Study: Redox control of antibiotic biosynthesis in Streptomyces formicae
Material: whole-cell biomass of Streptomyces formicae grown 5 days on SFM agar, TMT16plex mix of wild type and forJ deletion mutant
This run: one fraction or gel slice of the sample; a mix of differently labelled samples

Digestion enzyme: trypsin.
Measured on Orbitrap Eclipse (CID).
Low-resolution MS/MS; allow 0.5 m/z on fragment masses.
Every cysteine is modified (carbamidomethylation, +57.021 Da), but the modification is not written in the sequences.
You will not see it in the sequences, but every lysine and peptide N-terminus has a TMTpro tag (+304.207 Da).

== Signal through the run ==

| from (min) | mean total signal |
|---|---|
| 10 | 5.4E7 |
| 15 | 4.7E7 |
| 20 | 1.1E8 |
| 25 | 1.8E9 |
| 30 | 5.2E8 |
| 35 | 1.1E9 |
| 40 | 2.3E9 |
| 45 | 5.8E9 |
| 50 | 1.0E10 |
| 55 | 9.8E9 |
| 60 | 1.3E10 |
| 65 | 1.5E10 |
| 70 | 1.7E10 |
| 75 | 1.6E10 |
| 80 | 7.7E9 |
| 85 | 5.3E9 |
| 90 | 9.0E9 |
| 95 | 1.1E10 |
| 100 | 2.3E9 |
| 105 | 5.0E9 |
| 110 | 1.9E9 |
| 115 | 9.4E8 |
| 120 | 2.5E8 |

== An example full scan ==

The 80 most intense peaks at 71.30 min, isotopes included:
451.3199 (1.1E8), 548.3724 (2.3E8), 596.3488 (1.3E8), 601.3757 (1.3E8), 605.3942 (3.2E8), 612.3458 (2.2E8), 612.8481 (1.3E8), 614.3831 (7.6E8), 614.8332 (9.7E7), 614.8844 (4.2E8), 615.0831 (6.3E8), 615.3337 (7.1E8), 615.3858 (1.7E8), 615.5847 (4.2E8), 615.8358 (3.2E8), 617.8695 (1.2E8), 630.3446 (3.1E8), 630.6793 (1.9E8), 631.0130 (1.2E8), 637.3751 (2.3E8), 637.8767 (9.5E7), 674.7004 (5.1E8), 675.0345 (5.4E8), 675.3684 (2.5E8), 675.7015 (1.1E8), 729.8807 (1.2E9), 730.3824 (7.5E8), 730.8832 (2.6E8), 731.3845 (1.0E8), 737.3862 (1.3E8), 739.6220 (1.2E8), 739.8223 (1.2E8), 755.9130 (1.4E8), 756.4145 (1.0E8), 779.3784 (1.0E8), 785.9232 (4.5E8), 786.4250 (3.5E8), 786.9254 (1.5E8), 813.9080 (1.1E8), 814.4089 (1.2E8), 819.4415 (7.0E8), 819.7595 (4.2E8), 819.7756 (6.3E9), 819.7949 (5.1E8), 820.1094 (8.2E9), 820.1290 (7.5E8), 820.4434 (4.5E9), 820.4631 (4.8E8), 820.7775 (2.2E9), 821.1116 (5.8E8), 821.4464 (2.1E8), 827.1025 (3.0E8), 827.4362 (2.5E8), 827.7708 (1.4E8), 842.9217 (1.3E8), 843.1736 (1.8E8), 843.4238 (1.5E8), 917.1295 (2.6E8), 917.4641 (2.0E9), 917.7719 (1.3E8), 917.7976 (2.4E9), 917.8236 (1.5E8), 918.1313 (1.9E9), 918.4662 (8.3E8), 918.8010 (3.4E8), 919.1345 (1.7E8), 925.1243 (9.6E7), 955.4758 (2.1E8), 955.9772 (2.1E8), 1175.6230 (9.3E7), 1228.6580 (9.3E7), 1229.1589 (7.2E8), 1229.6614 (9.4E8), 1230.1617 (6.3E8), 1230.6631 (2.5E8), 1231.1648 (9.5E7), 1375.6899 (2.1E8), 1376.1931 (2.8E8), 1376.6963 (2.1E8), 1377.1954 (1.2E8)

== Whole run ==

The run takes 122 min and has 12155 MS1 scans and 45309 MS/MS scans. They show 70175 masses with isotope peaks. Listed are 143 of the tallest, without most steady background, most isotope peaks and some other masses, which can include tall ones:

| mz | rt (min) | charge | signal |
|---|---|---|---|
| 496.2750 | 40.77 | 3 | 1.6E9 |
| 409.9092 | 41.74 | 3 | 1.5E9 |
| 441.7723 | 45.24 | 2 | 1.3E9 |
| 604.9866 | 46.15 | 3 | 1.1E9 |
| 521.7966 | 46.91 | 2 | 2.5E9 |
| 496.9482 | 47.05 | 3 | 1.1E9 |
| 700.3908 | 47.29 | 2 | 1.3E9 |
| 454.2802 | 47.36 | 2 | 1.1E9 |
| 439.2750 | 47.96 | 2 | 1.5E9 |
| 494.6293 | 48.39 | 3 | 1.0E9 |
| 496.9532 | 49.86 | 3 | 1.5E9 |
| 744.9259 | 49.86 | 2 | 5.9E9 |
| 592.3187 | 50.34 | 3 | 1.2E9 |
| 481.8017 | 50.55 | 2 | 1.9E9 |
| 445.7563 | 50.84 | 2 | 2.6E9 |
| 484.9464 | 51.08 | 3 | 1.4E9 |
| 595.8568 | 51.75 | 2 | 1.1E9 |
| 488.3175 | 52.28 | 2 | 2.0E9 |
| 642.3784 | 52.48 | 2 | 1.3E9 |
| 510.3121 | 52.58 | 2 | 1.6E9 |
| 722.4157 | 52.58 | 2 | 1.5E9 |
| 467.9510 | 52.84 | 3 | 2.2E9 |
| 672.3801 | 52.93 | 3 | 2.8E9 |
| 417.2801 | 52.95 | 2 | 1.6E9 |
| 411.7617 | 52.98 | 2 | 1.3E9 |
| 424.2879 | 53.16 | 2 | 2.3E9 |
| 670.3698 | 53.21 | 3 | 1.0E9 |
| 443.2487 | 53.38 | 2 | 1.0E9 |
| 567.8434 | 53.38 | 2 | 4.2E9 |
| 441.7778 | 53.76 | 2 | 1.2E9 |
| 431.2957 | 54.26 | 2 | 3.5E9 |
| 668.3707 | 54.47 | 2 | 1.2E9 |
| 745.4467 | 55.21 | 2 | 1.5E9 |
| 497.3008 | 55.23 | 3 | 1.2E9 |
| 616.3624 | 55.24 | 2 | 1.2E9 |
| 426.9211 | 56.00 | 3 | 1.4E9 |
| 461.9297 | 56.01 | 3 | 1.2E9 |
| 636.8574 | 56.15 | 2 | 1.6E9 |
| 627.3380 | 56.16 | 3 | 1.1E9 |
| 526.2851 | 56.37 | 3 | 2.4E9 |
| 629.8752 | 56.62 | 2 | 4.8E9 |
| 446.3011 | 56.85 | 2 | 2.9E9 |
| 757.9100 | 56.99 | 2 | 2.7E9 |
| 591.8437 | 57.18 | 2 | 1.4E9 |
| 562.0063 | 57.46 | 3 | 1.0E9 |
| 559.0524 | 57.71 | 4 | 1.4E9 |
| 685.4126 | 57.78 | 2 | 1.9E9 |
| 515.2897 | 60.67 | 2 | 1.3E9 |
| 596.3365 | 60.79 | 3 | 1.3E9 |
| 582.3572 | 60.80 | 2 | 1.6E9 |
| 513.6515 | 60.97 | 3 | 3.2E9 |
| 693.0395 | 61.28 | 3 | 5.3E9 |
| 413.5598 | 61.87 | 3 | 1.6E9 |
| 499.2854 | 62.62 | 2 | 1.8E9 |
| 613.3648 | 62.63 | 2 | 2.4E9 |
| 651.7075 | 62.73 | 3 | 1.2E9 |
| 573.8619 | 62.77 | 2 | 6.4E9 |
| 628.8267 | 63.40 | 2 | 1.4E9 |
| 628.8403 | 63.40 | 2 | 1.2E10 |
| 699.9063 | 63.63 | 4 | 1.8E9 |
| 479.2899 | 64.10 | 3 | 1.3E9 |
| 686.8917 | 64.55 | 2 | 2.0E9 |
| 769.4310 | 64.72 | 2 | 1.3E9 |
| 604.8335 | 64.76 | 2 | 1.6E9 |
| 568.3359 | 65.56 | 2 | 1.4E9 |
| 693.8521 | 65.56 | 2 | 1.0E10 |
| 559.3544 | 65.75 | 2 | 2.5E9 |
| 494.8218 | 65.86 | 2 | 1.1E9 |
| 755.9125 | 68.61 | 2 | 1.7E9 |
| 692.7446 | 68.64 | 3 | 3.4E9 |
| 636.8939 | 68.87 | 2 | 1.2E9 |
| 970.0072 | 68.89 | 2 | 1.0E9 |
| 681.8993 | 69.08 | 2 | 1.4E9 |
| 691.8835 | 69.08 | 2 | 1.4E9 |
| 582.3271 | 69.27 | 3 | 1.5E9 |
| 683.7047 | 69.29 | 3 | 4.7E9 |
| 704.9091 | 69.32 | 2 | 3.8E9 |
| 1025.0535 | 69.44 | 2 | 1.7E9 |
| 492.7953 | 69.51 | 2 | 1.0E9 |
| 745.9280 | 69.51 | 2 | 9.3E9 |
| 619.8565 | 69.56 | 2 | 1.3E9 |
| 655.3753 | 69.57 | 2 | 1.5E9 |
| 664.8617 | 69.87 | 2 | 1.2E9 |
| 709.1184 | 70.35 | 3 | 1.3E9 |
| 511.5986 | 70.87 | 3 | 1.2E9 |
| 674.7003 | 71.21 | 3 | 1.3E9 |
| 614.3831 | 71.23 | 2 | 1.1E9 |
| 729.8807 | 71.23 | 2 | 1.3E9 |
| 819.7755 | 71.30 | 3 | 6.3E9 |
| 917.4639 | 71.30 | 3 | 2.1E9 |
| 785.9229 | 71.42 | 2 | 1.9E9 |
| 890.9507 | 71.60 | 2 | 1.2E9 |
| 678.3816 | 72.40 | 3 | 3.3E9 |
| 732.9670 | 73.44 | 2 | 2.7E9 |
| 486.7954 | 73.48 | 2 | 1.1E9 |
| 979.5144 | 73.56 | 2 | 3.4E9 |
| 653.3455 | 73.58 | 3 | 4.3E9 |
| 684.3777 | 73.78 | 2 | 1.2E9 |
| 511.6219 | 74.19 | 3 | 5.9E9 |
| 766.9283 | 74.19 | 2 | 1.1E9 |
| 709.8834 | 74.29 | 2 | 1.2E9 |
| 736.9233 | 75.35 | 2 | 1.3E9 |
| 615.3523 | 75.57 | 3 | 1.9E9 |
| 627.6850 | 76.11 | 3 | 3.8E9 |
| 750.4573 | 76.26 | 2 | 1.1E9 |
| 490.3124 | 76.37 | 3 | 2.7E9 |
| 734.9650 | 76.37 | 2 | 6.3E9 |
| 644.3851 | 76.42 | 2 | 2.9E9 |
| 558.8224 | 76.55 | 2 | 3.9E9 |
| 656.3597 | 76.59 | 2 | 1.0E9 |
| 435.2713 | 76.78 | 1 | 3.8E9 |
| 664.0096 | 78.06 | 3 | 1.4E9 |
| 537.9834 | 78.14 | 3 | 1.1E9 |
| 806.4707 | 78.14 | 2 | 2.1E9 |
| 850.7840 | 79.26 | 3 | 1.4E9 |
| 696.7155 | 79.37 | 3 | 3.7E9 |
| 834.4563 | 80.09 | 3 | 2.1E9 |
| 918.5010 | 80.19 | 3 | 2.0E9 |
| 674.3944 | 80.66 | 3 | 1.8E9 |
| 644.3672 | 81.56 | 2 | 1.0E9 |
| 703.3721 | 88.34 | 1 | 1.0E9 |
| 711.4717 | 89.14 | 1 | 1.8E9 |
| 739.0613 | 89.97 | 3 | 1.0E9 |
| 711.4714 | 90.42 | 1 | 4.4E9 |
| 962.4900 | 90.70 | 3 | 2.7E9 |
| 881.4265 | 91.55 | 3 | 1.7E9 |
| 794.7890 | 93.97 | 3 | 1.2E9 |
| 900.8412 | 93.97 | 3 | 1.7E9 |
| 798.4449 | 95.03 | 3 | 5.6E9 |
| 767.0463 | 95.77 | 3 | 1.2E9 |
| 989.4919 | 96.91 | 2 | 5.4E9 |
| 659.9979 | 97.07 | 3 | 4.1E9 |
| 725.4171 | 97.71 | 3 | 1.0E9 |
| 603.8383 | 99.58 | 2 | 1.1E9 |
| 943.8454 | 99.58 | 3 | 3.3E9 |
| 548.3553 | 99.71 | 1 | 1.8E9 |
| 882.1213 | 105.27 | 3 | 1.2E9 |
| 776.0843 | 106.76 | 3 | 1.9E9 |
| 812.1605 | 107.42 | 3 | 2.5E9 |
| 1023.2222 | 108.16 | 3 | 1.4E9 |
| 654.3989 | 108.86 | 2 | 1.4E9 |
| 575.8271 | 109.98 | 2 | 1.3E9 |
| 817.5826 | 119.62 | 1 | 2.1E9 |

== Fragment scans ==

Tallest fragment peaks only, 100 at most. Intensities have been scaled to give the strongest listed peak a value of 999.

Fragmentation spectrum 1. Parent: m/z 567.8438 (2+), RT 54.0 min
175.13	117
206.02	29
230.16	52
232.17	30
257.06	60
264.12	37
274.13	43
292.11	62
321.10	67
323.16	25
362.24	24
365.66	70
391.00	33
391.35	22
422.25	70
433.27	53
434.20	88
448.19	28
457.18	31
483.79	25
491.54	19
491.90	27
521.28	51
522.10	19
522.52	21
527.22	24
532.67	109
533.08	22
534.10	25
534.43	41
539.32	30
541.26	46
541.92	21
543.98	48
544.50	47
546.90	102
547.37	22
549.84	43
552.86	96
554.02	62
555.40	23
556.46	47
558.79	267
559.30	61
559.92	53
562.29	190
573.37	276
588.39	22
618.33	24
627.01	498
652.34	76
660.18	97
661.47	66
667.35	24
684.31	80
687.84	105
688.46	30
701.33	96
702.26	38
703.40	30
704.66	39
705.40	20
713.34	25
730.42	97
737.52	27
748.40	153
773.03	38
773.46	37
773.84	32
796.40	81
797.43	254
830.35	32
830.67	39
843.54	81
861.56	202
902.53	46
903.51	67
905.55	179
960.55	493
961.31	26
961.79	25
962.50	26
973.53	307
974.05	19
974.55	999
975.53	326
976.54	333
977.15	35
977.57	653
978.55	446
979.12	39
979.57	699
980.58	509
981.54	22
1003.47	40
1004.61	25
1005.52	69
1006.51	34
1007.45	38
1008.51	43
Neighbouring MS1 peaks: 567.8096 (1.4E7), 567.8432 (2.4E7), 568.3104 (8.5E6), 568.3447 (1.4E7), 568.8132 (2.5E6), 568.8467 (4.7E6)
Matches:
#1 GAEVSIVR	very strong, 99%
From: Iron(III) dicitrate transport system, periplasmic iron-binding protein FecB (KY5_3421, A0A291Q9R6)
What each peak is:
175.13 → y1
274.13 → y2
362.24 → b1
433.27 → b2
555.40 → y5-H2O
558.79 → precursor-H2O^2
562.29 → b3
573.37 → y5
661.47 → b4
684.31 → y6-H2O
730.42 → b5-H2O
748.40 → b5
773.46 → y7
843.54 → b6-H2O
861.56 → b6
960.55 → b7

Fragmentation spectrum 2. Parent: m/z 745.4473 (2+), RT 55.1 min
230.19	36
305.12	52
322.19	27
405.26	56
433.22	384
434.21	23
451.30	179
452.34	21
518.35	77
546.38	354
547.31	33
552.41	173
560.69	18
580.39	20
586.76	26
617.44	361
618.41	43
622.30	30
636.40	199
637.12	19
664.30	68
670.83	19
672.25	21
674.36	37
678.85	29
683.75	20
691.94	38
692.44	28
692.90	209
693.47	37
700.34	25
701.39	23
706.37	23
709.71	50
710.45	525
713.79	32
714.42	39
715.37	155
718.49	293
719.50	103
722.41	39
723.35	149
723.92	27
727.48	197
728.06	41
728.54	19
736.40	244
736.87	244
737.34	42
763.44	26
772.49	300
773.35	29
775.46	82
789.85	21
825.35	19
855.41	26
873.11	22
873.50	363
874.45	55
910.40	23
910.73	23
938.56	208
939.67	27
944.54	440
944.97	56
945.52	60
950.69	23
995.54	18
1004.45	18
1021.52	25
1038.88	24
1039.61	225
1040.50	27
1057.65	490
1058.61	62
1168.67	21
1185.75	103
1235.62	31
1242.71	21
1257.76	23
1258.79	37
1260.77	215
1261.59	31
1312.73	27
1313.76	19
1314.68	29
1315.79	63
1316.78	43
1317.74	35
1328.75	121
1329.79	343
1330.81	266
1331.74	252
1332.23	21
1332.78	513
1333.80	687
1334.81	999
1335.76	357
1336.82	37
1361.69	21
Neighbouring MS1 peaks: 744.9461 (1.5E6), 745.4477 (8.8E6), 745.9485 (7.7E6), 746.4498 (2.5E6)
Matches:
#1 QIATGYTK	very strong, 99%
From: Peptidase S8/S53 domain-containing protein (KY5_5080, A0A291QEW0)
What each peak is:
405.26 → a1
433.22 → b1
434.21 → b1 iso1
451.30 → y1
452.34 → y1 iso1
518.35 → a2
546.38 → b2
547.31 → b2 iso1
552.41 → y2
617.44 → b3
618.41 → b3 iso1
715.37 → y3
718.49 → b4
719.50 → b4 iso1
736.40 → precursor-H2O^2
772.49 → y4
773.35 → y4 iso1
775.46 → b5
855.41 → y5-H2O
873.50 → y5
874.45 → y5 iso1
938.56 → b6
939.67 → b6 iso1
944.54 → y6
1021.52 → b7-H2O
1039.61 → b7
1040.50 → b7 iso1
1057.65 → y7
1058.61 → y7 iso1

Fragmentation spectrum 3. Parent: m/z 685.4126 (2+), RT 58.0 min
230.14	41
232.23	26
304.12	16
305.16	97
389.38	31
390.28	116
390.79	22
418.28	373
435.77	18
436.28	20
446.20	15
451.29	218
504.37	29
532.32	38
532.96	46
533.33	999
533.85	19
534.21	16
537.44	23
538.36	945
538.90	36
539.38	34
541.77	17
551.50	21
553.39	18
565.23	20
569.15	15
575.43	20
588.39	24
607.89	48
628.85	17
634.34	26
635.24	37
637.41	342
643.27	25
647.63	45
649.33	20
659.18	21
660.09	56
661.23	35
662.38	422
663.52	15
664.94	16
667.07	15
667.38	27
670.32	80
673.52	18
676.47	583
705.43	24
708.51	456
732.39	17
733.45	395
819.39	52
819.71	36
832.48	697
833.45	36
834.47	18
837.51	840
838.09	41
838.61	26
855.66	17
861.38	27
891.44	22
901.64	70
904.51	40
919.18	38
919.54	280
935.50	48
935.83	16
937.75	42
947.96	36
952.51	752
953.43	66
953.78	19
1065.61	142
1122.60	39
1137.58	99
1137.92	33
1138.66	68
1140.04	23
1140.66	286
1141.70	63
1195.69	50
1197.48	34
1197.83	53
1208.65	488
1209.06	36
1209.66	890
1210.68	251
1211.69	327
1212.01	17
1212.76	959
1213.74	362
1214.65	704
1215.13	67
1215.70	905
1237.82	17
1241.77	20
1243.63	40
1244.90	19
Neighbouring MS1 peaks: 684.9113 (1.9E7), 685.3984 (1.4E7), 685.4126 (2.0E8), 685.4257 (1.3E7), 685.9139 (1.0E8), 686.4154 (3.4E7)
Matches:
#1 IDEAVSK	very strong, 99%
From: Conserved membrane protein in copper uptake, YcnI (KY5_3980, A0A291QBQ3)
What each peak is:
390.28 → a1
418.28 → b1
451.29 → y1
533.33 → b2
538.36 → y2
634.34 → a3
637.41 → y3
662.38 → b3
663.52 → b3 iso1
676.47 → precursor-H2O^2
705.43 → a4
708.51 → y4
733.45 → b4
832.48 → b5
833.45 → b5 iso1
837.51 → y5
919.54 → b6
935.50 → y6-NH3
952.51 → y6
953.43 → y6 iso1

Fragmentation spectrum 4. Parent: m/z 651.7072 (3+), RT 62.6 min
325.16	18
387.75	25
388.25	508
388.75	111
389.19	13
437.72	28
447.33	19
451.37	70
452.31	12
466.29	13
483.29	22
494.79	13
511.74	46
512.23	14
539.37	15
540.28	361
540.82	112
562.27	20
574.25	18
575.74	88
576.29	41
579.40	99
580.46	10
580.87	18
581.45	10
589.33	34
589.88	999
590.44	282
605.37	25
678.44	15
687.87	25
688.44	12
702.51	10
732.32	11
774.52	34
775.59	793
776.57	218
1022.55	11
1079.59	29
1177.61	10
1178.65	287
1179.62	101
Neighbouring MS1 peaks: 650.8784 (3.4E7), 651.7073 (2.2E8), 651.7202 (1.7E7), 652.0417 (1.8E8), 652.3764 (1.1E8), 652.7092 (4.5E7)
Matches:
#1 AASASCLGGVPVQK	very strong, 99%
From: Secreted subtilisin-like protease (KY5_1732, A0A291Q4P7)
What each peak is:
388.25 → y4^2
437.72 → y5^2
447.33 → b2
451.37 → y1
452.31 → y1 iso1
483.29 → b7^2
511.74 → b8^2
540.28 → b9^2
579.40 → y2
580.46 → y2 iso1
589.88 → b10^2
605.37 → b4
687.87 → b12^2
775.59 → y4
776.57 → y4 iso1
1022.55 → b8
1079.59 → b9
1178.65 → b10
1179.62 → b10 iso1

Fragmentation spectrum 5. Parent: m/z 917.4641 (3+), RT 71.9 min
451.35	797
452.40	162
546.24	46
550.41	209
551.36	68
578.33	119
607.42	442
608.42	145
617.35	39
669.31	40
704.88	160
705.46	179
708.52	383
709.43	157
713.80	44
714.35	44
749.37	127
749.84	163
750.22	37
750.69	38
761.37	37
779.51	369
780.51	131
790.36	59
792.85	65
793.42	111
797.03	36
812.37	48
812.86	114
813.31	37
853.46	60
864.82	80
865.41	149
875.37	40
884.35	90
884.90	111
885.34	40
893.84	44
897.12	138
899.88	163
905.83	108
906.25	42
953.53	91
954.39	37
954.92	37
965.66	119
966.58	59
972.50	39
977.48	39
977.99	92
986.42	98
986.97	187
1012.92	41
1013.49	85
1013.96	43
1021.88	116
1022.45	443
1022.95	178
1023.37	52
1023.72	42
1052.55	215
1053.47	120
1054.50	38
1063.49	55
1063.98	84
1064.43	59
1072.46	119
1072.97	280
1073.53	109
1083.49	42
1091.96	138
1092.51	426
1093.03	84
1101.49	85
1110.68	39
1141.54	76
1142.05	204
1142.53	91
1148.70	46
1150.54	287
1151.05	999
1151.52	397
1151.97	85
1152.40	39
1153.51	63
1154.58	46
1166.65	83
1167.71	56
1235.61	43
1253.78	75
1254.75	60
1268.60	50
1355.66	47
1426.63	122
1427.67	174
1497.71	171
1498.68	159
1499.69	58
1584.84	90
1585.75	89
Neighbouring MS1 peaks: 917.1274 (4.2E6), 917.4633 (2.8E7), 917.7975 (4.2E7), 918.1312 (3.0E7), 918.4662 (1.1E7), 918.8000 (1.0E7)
Matches:
#1 DGTPDYVTDSAASGSGWATGVK	very strong, 99%
From: Alkaline phosphatase (KY5_4199c, A0A291QCJ4)
What each peak is:
451.35 → y1
452.40 → y1 iso1
550.41 → y2
551.36 → y2 iso1
578.33 → b3
607.42 → y3
608.42 → y3 iso1
704.88 → b11-H2O^2
708.52 → y4
709.43 → y4 iso1
749.84 → b12^2
779.51 → y5
780.51 → y5 iso1
792.85 → b13^2
812.37 → b14-H2O^2
864.82 → b15^2
899.88 → y16^2
953.53 → b6
954.39 → b6 iso1
965.66 → y6
966.58 → y6 iso1
977.48 → b17-H2O^2
986.42 → b17^2
1021.88 → b18^2
1052.55 → b7
1053.47 → b7 iso1
1063.49 → b19-H2O^2
1072.97 → b19^2
1101.49 → b20^2
1141.54 → b21-H2O^2
1148.70 → y9-H2O
1150.54 → b21^2
1153.51 → b8
1154.58 → b8 iso1
1166.65 → y9
1167.71 → y9 iso1
1235.61 → y10-H2O
1253.78 → y10
1254.75 → y10 iso1
1268.60 → b9
1355.66 → b10
1426.63 → b11
1497.71 → b12
1498.68 → b12 iso1
1584.84 → b13
1585.75 → b13 iso1

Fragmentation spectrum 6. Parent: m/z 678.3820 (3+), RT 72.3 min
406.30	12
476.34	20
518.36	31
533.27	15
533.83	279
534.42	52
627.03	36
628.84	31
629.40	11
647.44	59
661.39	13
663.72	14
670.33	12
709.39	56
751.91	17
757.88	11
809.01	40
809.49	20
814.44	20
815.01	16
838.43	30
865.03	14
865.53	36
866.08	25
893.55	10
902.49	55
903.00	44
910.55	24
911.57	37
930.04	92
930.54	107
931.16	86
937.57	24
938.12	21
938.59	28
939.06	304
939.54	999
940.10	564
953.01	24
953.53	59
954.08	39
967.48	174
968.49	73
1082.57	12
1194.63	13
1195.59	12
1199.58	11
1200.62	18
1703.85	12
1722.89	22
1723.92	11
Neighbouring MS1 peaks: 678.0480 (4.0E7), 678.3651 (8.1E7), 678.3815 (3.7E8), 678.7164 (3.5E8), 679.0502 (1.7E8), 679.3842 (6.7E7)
Matches:
#1 TIKDWSYNLER	very strong, 99%
From: FAD-binding protein (KY5_6674, A0A291QJE3)
What each peak is:
406.30 → b1
533.83 → b4^2
627.03 → b5^2
809.01 → b8^2
865.53 → b9^2
930.04 → b10^2
967.48 → y7
968.49 → y7 iso1
1082.57 → y8

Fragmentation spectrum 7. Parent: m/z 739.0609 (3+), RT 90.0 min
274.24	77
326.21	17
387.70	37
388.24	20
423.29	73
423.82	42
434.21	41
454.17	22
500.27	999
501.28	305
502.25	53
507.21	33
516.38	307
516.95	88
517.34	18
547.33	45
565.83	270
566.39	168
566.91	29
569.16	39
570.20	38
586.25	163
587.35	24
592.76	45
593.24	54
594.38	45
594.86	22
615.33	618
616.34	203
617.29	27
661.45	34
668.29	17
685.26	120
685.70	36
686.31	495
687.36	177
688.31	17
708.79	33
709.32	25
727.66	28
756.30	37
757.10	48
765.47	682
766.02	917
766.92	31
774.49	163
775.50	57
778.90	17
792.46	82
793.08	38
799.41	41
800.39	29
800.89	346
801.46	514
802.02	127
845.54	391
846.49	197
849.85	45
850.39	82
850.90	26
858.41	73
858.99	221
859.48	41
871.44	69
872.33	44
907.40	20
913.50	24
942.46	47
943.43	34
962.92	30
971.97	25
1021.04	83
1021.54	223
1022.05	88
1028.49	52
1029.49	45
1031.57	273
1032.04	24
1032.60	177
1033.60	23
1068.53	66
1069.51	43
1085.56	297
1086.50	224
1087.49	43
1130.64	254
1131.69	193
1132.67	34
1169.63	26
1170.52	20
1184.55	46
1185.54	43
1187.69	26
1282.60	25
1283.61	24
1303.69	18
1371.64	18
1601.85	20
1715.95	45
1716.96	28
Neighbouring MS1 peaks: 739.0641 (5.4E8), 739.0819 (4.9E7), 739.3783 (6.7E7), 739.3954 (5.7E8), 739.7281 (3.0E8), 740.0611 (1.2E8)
Matches:
#1 EIGGIAWVGDNLADPEVR	very strong, 99%
From: Monooxygenase (KY5_6676, A0A291QJQ1)
What each peak is:
274.24 → y2
434.21 → b1
500.27 → y4
501.28 → y4 iso1
516.38 → b7^2
547.33 → b2
565.83 → b8^2
592.76 → y11^2
615.33 → y5
616.34 → y5 iso1
661.45 → b4
686.31 → y6
687.36 → y6 iso1
765.47 → b12^2
774.49 → b5
775.50 → b5 iso1
799.41 → y7
800.89 → b13^2
845.54 → b6
846.49 → b6 iso1
858.41 → b14^2
913.50 → y8
1021.04 → b17^2
1028.49 → y9
1031.57 → b7
1068.53 → y10-NH3
1069.51 → y10-NH3 iso1
1085.56 → y10
1086.50 → y10 iso1
1130.64 → b8
1131.69 → b8 iso1
1169.63 → b9-H2O
1170.52 → b9-H2O iso1
1184.55 → y11
1187.69 → b9
1715.95 → b14
1716.96 → b14 iso1

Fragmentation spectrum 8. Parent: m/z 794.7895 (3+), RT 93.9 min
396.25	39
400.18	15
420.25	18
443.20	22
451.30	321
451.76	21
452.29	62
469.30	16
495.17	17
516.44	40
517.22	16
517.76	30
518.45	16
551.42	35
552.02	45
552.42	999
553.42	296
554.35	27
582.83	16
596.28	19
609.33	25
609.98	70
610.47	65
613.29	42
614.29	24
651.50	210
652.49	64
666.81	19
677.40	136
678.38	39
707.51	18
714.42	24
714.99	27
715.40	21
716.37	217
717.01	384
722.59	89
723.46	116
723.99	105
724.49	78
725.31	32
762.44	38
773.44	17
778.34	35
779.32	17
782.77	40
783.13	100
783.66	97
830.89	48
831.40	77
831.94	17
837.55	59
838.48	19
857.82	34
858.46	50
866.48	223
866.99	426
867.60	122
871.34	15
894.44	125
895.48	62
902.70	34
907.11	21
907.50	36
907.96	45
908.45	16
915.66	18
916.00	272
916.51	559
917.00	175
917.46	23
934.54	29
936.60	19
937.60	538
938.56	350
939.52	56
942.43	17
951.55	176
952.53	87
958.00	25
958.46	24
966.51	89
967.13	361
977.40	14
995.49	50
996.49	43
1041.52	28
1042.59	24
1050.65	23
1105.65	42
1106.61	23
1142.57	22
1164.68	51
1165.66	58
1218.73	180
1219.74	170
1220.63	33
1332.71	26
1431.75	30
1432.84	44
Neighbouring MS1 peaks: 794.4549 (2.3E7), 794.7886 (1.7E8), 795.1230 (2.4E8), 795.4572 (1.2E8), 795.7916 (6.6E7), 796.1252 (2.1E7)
Matches:
#1 DGSLLFPAINVNDAVTK	very strong, 99%
From: Adenosylhomocysteinase (ahcY, A0A291Q9P7)
What each peak is:
420.25 → b1
451.30 → y1
552.42 → y2
609.98 → b9^2
651.50 → y3
652.49 → y3 iso1
677.40 → b4
678.38 → b4 iso1
716.37 → b11^2
722.59 → y4
723.46 → y11^2
837.55 → y5
838.48 → y5 iso1
866.48 → b14^2
916.00 → b15^2
934.54 → y6-NH3
937.60 → b6
938.56 → b6 iso1
951.55 → y6
952.53 → y6 iso1
966.51 → b16^2
1050.65 → y7
1105.65 → b8
1106.61 → b8 iso1
1164.68 → y8
1218.73 → b9
1219.74 → b9 iso1
1332.71 → b10

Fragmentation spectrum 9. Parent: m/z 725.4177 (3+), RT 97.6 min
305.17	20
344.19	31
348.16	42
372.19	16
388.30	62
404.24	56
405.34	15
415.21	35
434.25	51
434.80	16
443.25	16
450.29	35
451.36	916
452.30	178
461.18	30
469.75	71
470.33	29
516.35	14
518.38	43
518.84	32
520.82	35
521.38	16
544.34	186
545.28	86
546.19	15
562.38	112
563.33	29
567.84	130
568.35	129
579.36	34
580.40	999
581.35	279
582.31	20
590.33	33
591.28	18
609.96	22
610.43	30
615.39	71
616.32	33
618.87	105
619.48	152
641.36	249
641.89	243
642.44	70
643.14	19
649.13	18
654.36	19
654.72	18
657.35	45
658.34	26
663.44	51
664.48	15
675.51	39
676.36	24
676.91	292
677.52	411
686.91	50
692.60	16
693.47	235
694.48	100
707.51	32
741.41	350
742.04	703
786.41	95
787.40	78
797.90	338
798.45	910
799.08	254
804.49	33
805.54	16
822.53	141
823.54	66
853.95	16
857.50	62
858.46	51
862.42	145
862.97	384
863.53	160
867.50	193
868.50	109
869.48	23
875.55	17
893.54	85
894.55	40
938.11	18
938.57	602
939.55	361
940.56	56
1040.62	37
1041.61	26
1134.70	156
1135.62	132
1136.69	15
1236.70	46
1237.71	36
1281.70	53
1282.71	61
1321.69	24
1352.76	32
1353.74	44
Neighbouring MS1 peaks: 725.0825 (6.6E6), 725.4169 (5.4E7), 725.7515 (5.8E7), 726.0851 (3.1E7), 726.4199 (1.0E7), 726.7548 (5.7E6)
Matches:
#1 VSTAGFAPVFAELEK	very strong, 99%
From: Xylose isomerase-like TIM barrel domain-containing protein (KY5_6940, A0A291QK58)
What each peak is:
404.24 → b1
405.34 → b1 iso1
451.36 → y1
452.30 → y1 iso1
469.75 → b7^2
518.38 → b8^2
520.82 → y6^2
562.38 → y2-H2O
567.84 → b9^2
580.40 → y2
581.35 → y2 iso1
618.87 → y8^2
641.36 → b10^2
663.44 → b4
664.48 → b4 iso1
675.51 → y3-H2O
676.91 → b11^2
693.47 → y3
694.48 → y3 iso1
741.41 → b12^2
797.90 → b13^2
804.49 → y4-H2O
805.54 → y4-H2O iso1
822.53 → y4
823.54 → y4 iso1
862.42 → b14^2
867.50 → b6
868.50 → b6 iso1
893.54 → y5
894.55 → y5 iso1
938.57 → b7
939.55 → b7 iso1
1040.62 → y6
1041.61 → y6 iso1
1134.70 → b9
1135.62 → b9 iso1
1236.70 → y8
1237.71 → y8 iso1
1281.70 → b10
1352.76 → b11

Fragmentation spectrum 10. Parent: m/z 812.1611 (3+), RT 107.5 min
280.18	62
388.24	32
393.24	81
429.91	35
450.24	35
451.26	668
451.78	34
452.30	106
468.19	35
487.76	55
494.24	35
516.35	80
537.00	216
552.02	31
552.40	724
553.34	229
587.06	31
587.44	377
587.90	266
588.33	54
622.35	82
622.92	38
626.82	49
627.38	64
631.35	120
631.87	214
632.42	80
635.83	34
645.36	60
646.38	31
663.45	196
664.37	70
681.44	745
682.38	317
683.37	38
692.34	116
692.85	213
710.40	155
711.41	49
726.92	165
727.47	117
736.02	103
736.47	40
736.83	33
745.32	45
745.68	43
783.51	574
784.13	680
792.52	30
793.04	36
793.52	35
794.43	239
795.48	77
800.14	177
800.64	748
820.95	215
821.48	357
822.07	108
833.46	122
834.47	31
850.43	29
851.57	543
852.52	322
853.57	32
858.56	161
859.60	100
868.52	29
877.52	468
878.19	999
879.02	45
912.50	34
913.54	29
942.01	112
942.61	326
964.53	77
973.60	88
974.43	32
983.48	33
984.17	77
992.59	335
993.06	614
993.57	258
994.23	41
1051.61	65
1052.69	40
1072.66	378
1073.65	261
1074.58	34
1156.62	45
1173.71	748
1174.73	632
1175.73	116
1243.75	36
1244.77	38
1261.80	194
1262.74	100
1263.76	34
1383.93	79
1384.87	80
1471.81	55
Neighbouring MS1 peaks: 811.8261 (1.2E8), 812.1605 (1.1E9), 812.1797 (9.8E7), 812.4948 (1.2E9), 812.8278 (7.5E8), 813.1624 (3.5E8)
Matches:
#1 DVLLLDVTPLSLGIETK	very strong, 99%
From: Chaperone protein DnaK (dnaK, A0A291QBS4)
What each peak is:
451.26 → y1
537.00 → b7^2
552.40 → y2
553.34 → y2 iso1
587.44 → b8^2
622.35 → y9-H2O^2
631.87 → y9^2
663.45 → y3-H2O
681.44 → y3
682.38 → y3 iso1
692.85 → b10^2
726.92 → b11-H2O^2
736.02 → b11^2
783.51 → b12-H2O^2
792.52 → b12^2
794.43 → y4
795.48 → y4 iso1
821.48 → b13^2
833.46 → y5-H2O
851.57 → y5
852.52 → y5 iso1
858.56 → b5
859.60 → b5 iso1
868.52 → b14-H2O^2
877.52 → b14^2
942.01 → b15^2
964.53 → y6
973.60 → b6
974.43 → b6 iso1
993.06 → b16^2
1051.61 → y7
1052.69 → y7 iso1
1072.66 → b7
1073.65 → b7 iso1
1173.71 → b8
1174.73 → b8 iso1
1243.75 → y9-H2O
1244.77 → y9-NH3
1261.80 → y9
1262.74 → y9 iso1
1383.93 → b10
1384.87 → b10 iso1

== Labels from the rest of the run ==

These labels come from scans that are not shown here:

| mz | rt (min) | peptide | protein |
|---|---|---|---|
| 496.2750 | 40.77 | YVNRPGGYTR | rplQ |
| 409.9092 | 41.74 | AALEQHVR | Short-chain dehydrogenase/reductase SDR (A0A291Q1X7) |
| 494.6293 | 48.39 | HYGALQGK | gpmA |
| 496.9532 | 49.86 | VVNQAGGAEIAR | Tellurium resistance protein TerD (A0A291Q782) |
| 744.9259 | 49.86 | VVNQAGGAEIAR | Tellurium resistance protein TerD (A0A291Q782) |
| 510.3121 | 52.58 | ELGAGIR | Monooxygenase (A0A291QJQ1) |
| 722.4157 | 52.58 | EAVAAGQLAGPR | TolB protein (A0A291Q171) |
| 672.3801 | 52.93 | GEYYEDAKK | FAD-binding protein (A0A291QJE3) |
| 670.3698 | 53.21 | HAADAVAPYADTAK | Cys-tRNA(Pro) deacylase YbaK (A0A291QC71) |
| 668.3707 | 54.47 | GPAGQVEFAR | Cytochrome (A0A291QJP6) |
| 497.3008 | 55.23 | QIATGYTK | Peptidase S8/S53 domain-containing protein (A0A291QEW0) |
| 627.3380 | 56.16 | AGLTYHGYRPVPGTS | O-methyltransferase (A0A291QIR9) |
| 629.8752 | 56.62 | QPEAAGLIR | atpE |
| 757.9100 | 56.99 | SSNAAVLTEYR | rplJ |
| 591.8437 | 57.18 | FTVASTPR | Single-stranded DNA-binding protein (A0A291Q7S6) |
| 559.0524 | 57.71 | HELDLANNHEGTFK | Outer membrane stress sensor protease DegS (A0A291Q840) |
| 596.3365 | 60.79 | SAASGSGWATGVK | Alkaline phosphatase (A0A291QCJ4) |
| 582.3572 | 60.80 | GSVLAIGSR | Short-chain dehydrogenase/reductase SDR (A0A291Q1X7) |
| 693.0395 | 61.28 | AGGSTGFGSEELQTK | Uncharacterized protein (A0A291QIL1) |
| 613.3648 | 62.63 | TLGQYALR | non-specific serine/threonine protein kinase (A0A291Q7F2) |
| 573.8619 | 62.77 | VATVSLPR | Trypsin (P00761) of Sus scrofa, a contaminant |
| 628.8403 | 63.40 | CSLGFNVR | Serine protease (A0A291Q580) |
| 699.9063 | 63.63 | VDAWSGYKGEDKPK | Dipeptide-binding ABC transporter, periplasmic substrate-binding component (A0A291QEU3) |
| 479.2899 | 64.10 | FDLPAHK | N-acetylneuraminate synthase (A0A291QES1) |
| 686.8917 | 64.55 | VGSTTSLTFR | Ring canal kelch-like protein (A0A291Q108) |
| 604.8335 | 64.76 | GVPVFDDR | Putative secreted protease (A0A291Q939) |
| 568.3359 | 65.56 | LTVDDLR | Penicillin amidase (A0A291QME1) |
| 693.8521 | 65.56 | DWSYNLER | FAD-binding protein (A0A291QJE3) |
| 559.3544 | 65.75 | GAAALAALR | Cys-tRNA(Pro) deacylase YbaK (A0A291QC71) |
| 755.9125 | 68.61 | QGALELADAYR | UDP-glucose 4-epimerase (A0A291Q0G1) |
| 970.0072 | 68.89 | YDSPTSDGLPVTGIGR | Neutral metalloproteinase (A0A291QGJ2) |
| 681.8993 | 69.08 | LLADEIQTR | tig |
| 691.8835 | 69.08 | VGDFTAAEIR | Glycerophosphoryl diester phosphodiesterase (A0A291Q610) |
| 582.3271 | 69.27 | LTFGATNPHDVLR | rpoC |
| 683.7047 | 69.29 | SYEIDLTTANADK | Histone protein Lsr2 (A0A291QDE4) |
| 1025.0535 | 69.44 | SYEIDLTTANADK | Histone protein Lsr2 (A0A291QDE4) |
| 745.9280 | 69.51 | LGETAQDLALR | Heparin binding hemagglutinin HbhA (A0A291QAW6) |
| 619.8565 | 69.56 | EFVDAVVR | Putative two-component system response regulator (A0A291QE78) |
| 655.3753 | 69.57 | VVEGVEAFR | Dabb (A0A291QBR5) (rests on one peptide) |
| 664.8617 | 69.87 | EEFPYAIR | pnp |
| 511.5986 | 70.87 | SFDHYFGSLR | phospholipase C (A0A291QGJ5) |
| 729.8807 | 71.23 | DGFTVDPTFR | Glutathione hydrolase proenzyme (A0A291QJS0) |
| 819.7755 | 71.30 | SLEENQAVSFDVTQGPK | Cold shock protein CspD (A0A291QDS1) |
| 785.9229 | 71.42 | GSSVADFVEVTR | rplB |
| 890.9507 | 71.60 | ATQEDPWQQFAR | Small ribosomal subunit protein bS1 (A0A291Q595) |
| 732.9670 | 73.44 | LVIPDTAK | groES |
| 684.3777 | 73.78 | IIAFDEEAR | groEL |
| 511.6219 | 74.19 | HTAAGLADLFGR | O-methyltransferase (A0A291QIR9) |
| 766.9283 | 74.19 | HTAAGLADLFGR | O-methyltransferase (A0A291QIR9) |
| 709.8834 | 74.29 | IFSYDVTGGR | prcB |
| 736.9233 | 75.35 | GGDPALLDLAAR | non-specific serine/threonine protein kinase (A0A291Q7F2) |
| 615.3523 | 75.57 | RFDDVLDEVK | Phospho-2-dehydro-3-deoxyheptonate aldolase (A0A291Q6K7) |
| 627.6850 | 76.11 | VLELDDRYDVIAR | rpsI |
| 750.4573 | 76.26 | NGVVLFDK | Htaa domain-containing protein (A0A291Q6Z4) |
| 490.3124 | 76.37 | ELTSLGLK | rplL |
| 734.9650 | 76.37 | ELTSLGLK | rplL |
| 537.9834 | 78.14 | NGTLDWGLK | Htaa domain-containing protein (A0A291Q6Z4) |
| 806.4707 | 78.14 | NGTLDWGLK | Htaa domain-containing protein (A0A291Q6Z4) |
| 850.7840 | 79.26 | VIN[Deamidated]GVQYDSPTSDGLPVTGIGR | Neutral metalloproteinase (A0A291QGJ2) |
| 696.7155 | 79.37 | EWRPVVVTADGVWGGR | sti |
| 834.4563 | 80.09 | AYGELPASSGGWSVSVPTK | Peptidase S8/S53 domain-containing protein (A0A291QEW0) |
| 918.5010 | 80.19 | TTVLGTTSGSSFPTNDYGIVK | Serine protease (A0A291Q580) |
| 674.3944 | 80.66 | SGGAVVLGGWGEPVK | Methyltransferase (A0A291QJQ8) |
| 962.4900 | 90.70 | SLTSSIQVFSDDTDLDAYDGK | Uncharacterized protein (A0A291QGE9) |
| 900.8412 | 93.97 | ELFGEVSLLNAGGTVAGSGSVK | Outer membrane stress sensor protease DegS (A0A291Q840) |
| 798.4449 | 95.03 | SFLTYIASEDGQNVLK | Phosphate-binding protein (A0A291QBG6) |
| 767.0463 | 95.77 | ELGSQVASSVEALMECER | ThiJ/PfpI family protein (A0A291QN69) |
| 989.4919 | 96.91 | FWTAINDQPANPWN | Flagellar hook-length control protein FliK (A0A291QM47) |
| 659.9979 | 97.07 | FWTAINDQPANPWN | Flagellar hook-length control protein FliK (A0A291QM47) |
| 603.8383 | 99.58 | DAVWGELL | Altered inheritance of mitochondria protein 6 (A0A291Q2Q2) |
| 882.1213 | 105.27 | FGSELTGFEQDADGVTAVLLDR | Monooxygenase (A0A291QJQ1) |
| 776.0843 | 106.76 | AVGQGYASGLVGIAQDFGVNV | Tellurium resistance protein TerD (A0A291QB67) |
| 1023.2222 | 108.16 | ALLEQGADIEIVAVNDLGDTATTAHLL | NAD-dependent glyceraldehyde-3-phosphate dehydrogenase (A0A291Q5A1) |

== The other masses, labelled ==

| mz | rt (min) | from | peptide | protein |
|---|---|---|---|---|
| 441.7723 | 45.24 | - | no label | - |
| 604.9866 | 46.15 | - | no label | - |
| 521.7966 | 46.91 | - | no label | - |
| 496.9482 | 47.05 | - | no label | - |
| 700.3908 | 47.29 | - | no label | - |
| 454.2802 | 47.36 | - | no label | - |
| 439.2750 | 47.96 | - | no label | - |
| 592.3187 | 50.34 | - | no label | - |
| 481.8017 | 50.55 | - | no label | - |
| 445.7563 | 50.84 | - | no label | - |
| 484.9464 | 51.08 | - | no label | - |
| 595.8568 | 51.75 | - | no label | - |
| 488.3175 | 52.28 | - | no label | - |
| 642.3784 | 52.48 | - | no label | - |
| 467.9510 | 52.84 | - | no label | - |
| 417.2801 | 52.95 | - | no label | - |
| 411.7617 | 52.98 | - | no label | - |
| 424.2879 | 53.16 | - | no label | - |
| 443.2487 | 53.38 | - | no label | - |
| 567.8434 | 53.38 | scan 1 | GAEVSIVR | Iron(III) dicitrate transport system, periplasmic iron-binding protein FecB (A0A291Q9R6) |
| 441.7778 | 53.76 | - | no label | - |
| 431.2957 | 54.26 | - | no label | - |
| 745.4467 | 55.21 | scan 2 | QIATGYTK | Peptidase S8/S53 domain-containing protein (A0A291QEW0) |
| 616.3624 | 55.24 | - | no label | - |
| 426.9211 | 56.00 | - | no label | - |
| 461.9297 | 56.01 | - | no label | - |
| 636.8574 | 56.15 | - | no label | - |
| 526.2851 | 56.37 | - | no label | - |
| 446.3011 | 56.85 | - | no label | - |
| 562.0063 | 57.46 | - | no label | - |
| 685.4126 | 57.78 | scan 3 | IDEAVSK | Conserved membrane protein in copper uptake, YcnI (A0A291QBQ3) |
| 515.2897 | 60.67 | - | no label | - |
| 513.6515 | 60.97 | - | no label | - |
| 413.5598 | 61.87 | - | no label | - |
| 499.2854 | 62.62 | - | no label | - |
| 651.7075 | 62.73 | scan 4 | AASASCLGGVPVQK | Secreted subtilisin-like protease (A0A291Q4P7) |
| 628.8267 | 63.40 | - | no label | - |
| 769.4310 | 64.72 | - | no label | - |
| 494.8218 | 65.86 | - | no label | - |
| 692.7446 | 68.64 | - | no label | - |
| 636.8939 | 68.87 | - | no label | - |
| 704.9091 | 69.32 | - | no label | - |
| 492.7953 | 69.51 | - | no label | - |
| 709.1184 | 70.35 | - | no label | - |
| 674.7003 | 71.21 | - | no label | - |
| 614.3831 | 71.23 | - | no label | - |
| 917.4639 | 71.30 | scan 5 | DGTPDYVTDSAASGSGWATGVK | Alkaline phosphatase (A0A291QCJ4) |
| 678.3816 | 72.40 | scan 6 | TIKDWSYNLER | FAD-binding protein (A0A291QJE3) |
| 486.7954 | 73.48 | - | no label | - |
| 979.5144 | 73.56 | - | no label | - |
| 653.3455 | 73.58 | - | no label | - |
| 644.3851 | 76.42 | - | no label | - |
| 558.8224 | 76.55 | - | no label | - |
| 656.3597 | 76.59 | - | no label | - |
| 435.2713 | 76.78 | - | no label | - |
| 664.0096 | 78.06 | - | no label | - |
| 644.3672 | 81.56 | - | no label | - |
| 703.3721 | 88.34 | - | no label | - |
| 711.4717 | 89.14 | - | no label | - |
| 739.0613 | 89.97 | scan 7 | EIGGIAWVGDNLADPEVR | Monooxygenase (A0A291QJQ1) |
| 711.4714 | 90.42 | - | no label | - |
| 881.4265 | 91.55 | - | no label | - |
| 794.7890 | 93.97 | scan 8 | DGSLLFPAINVNDAVTK | ahcY |
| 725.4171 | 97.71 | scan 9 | VSTAGFAPVFAELEK | Xylose isomerase-like TIM barrel domain-containing protein (A0A291QK58) |
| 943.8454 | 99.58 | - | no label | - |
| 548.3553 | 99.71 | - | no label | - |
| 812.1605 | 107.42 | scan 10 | DVLLLDVTPLSLGIETK | dnaK |
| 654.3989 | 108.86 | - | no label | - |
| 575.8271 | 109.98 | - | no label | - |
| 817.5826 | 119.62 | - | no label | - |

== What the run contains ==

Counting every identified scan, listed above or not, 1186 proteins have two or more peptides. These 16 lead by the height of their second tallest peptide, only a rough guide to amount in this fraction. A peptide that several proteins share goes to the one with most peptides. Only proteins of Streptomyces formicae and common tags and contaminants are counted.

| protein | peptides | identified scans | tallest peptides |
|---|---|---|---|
| FAD-binding protein (KY5_6674, A0A291QJE3) | 18 | 38 | 1.0E10 3.3E9 2.8E9 |
| Serine protease (KY5_1625c, A0A291Q580) | 5 | 31 | 1.2E10 2.0E9 2.5E8 |
| Dipeptide-binding ABC transporter, periplasmic substrate-binding component (KY5_5211, A0A291QEU3) | 16 | 45 | 1.8E9 1.6E9 1.8E8 |
| Peptidase S8/S53 domain-containing protein (KY5_5080, A0A291QEW0) | 27 | 53 | 2.1E9 1.5E9 6.6E8 |
| Short-chain dehydrogenase/reductase SDR (KY5_0701, A0A291Q1X7) | 7 | 14 | 1.6E9 1.5E9 1.4E7 |
| Outer membrane stress sensor protease DegS (KY5_2774, A0A291Q840) | 30 | 115 | 1.7E9 1.4E9 6.2E8 |
| non-specific serine/threonine protein kinase (KY5_2389c, A0A291Q7F2) | 22 | 41 | 2.4E9 1.3E9 6.4E8 |
| Alkaline phosphatase (KY5_4199c, A0A291QCJ4) | 12 | 39 | 2.1E9 1.3E9 2.0E8 |
| Chaperonin GroEL (groEL, A0A291QB28) | 38 | 181 | 2.2E9 1.2E9 8.5E8 |
| Monooxygenase (KY5_6676, A0A291QJQ1) | 17 | 71 | 1.6E9 1.2E9 1.0E9 |
| O-methyltransferase (KY5_6672c, A0A291QIR9) | 24 | 71 | 5.9E9 1.1E9 3.3E8 |
| Htaa domain-containing protein (KY5_2268c, A0A291Q6Z4) | 7 | 22 | 2.1E9 1.1E9 2.9E8 |
| Neutral metalloproteinase (KY5_5586c, A0A291QGJ2) | 18 | 61 | 1.4E9 1.0E9 9.7E8 |
| Cys-tRNA(Pro) deacylase YbaK (KY5_4088c, A0A291QC71) | 5 | 16 | 2.5E9 1.0E9 7.6E6 |
| Probable subtilase-type protease inhibitor (sti, A0A291Q0S2) | 9 | 39 | 3.7E9 9.9E8 3.9E8 |
| Tellurium resistance protein TerD (KY5_3687, A0A291QB67) | 8 | 82 | 1.9E9 9.5E8 6.1E8 |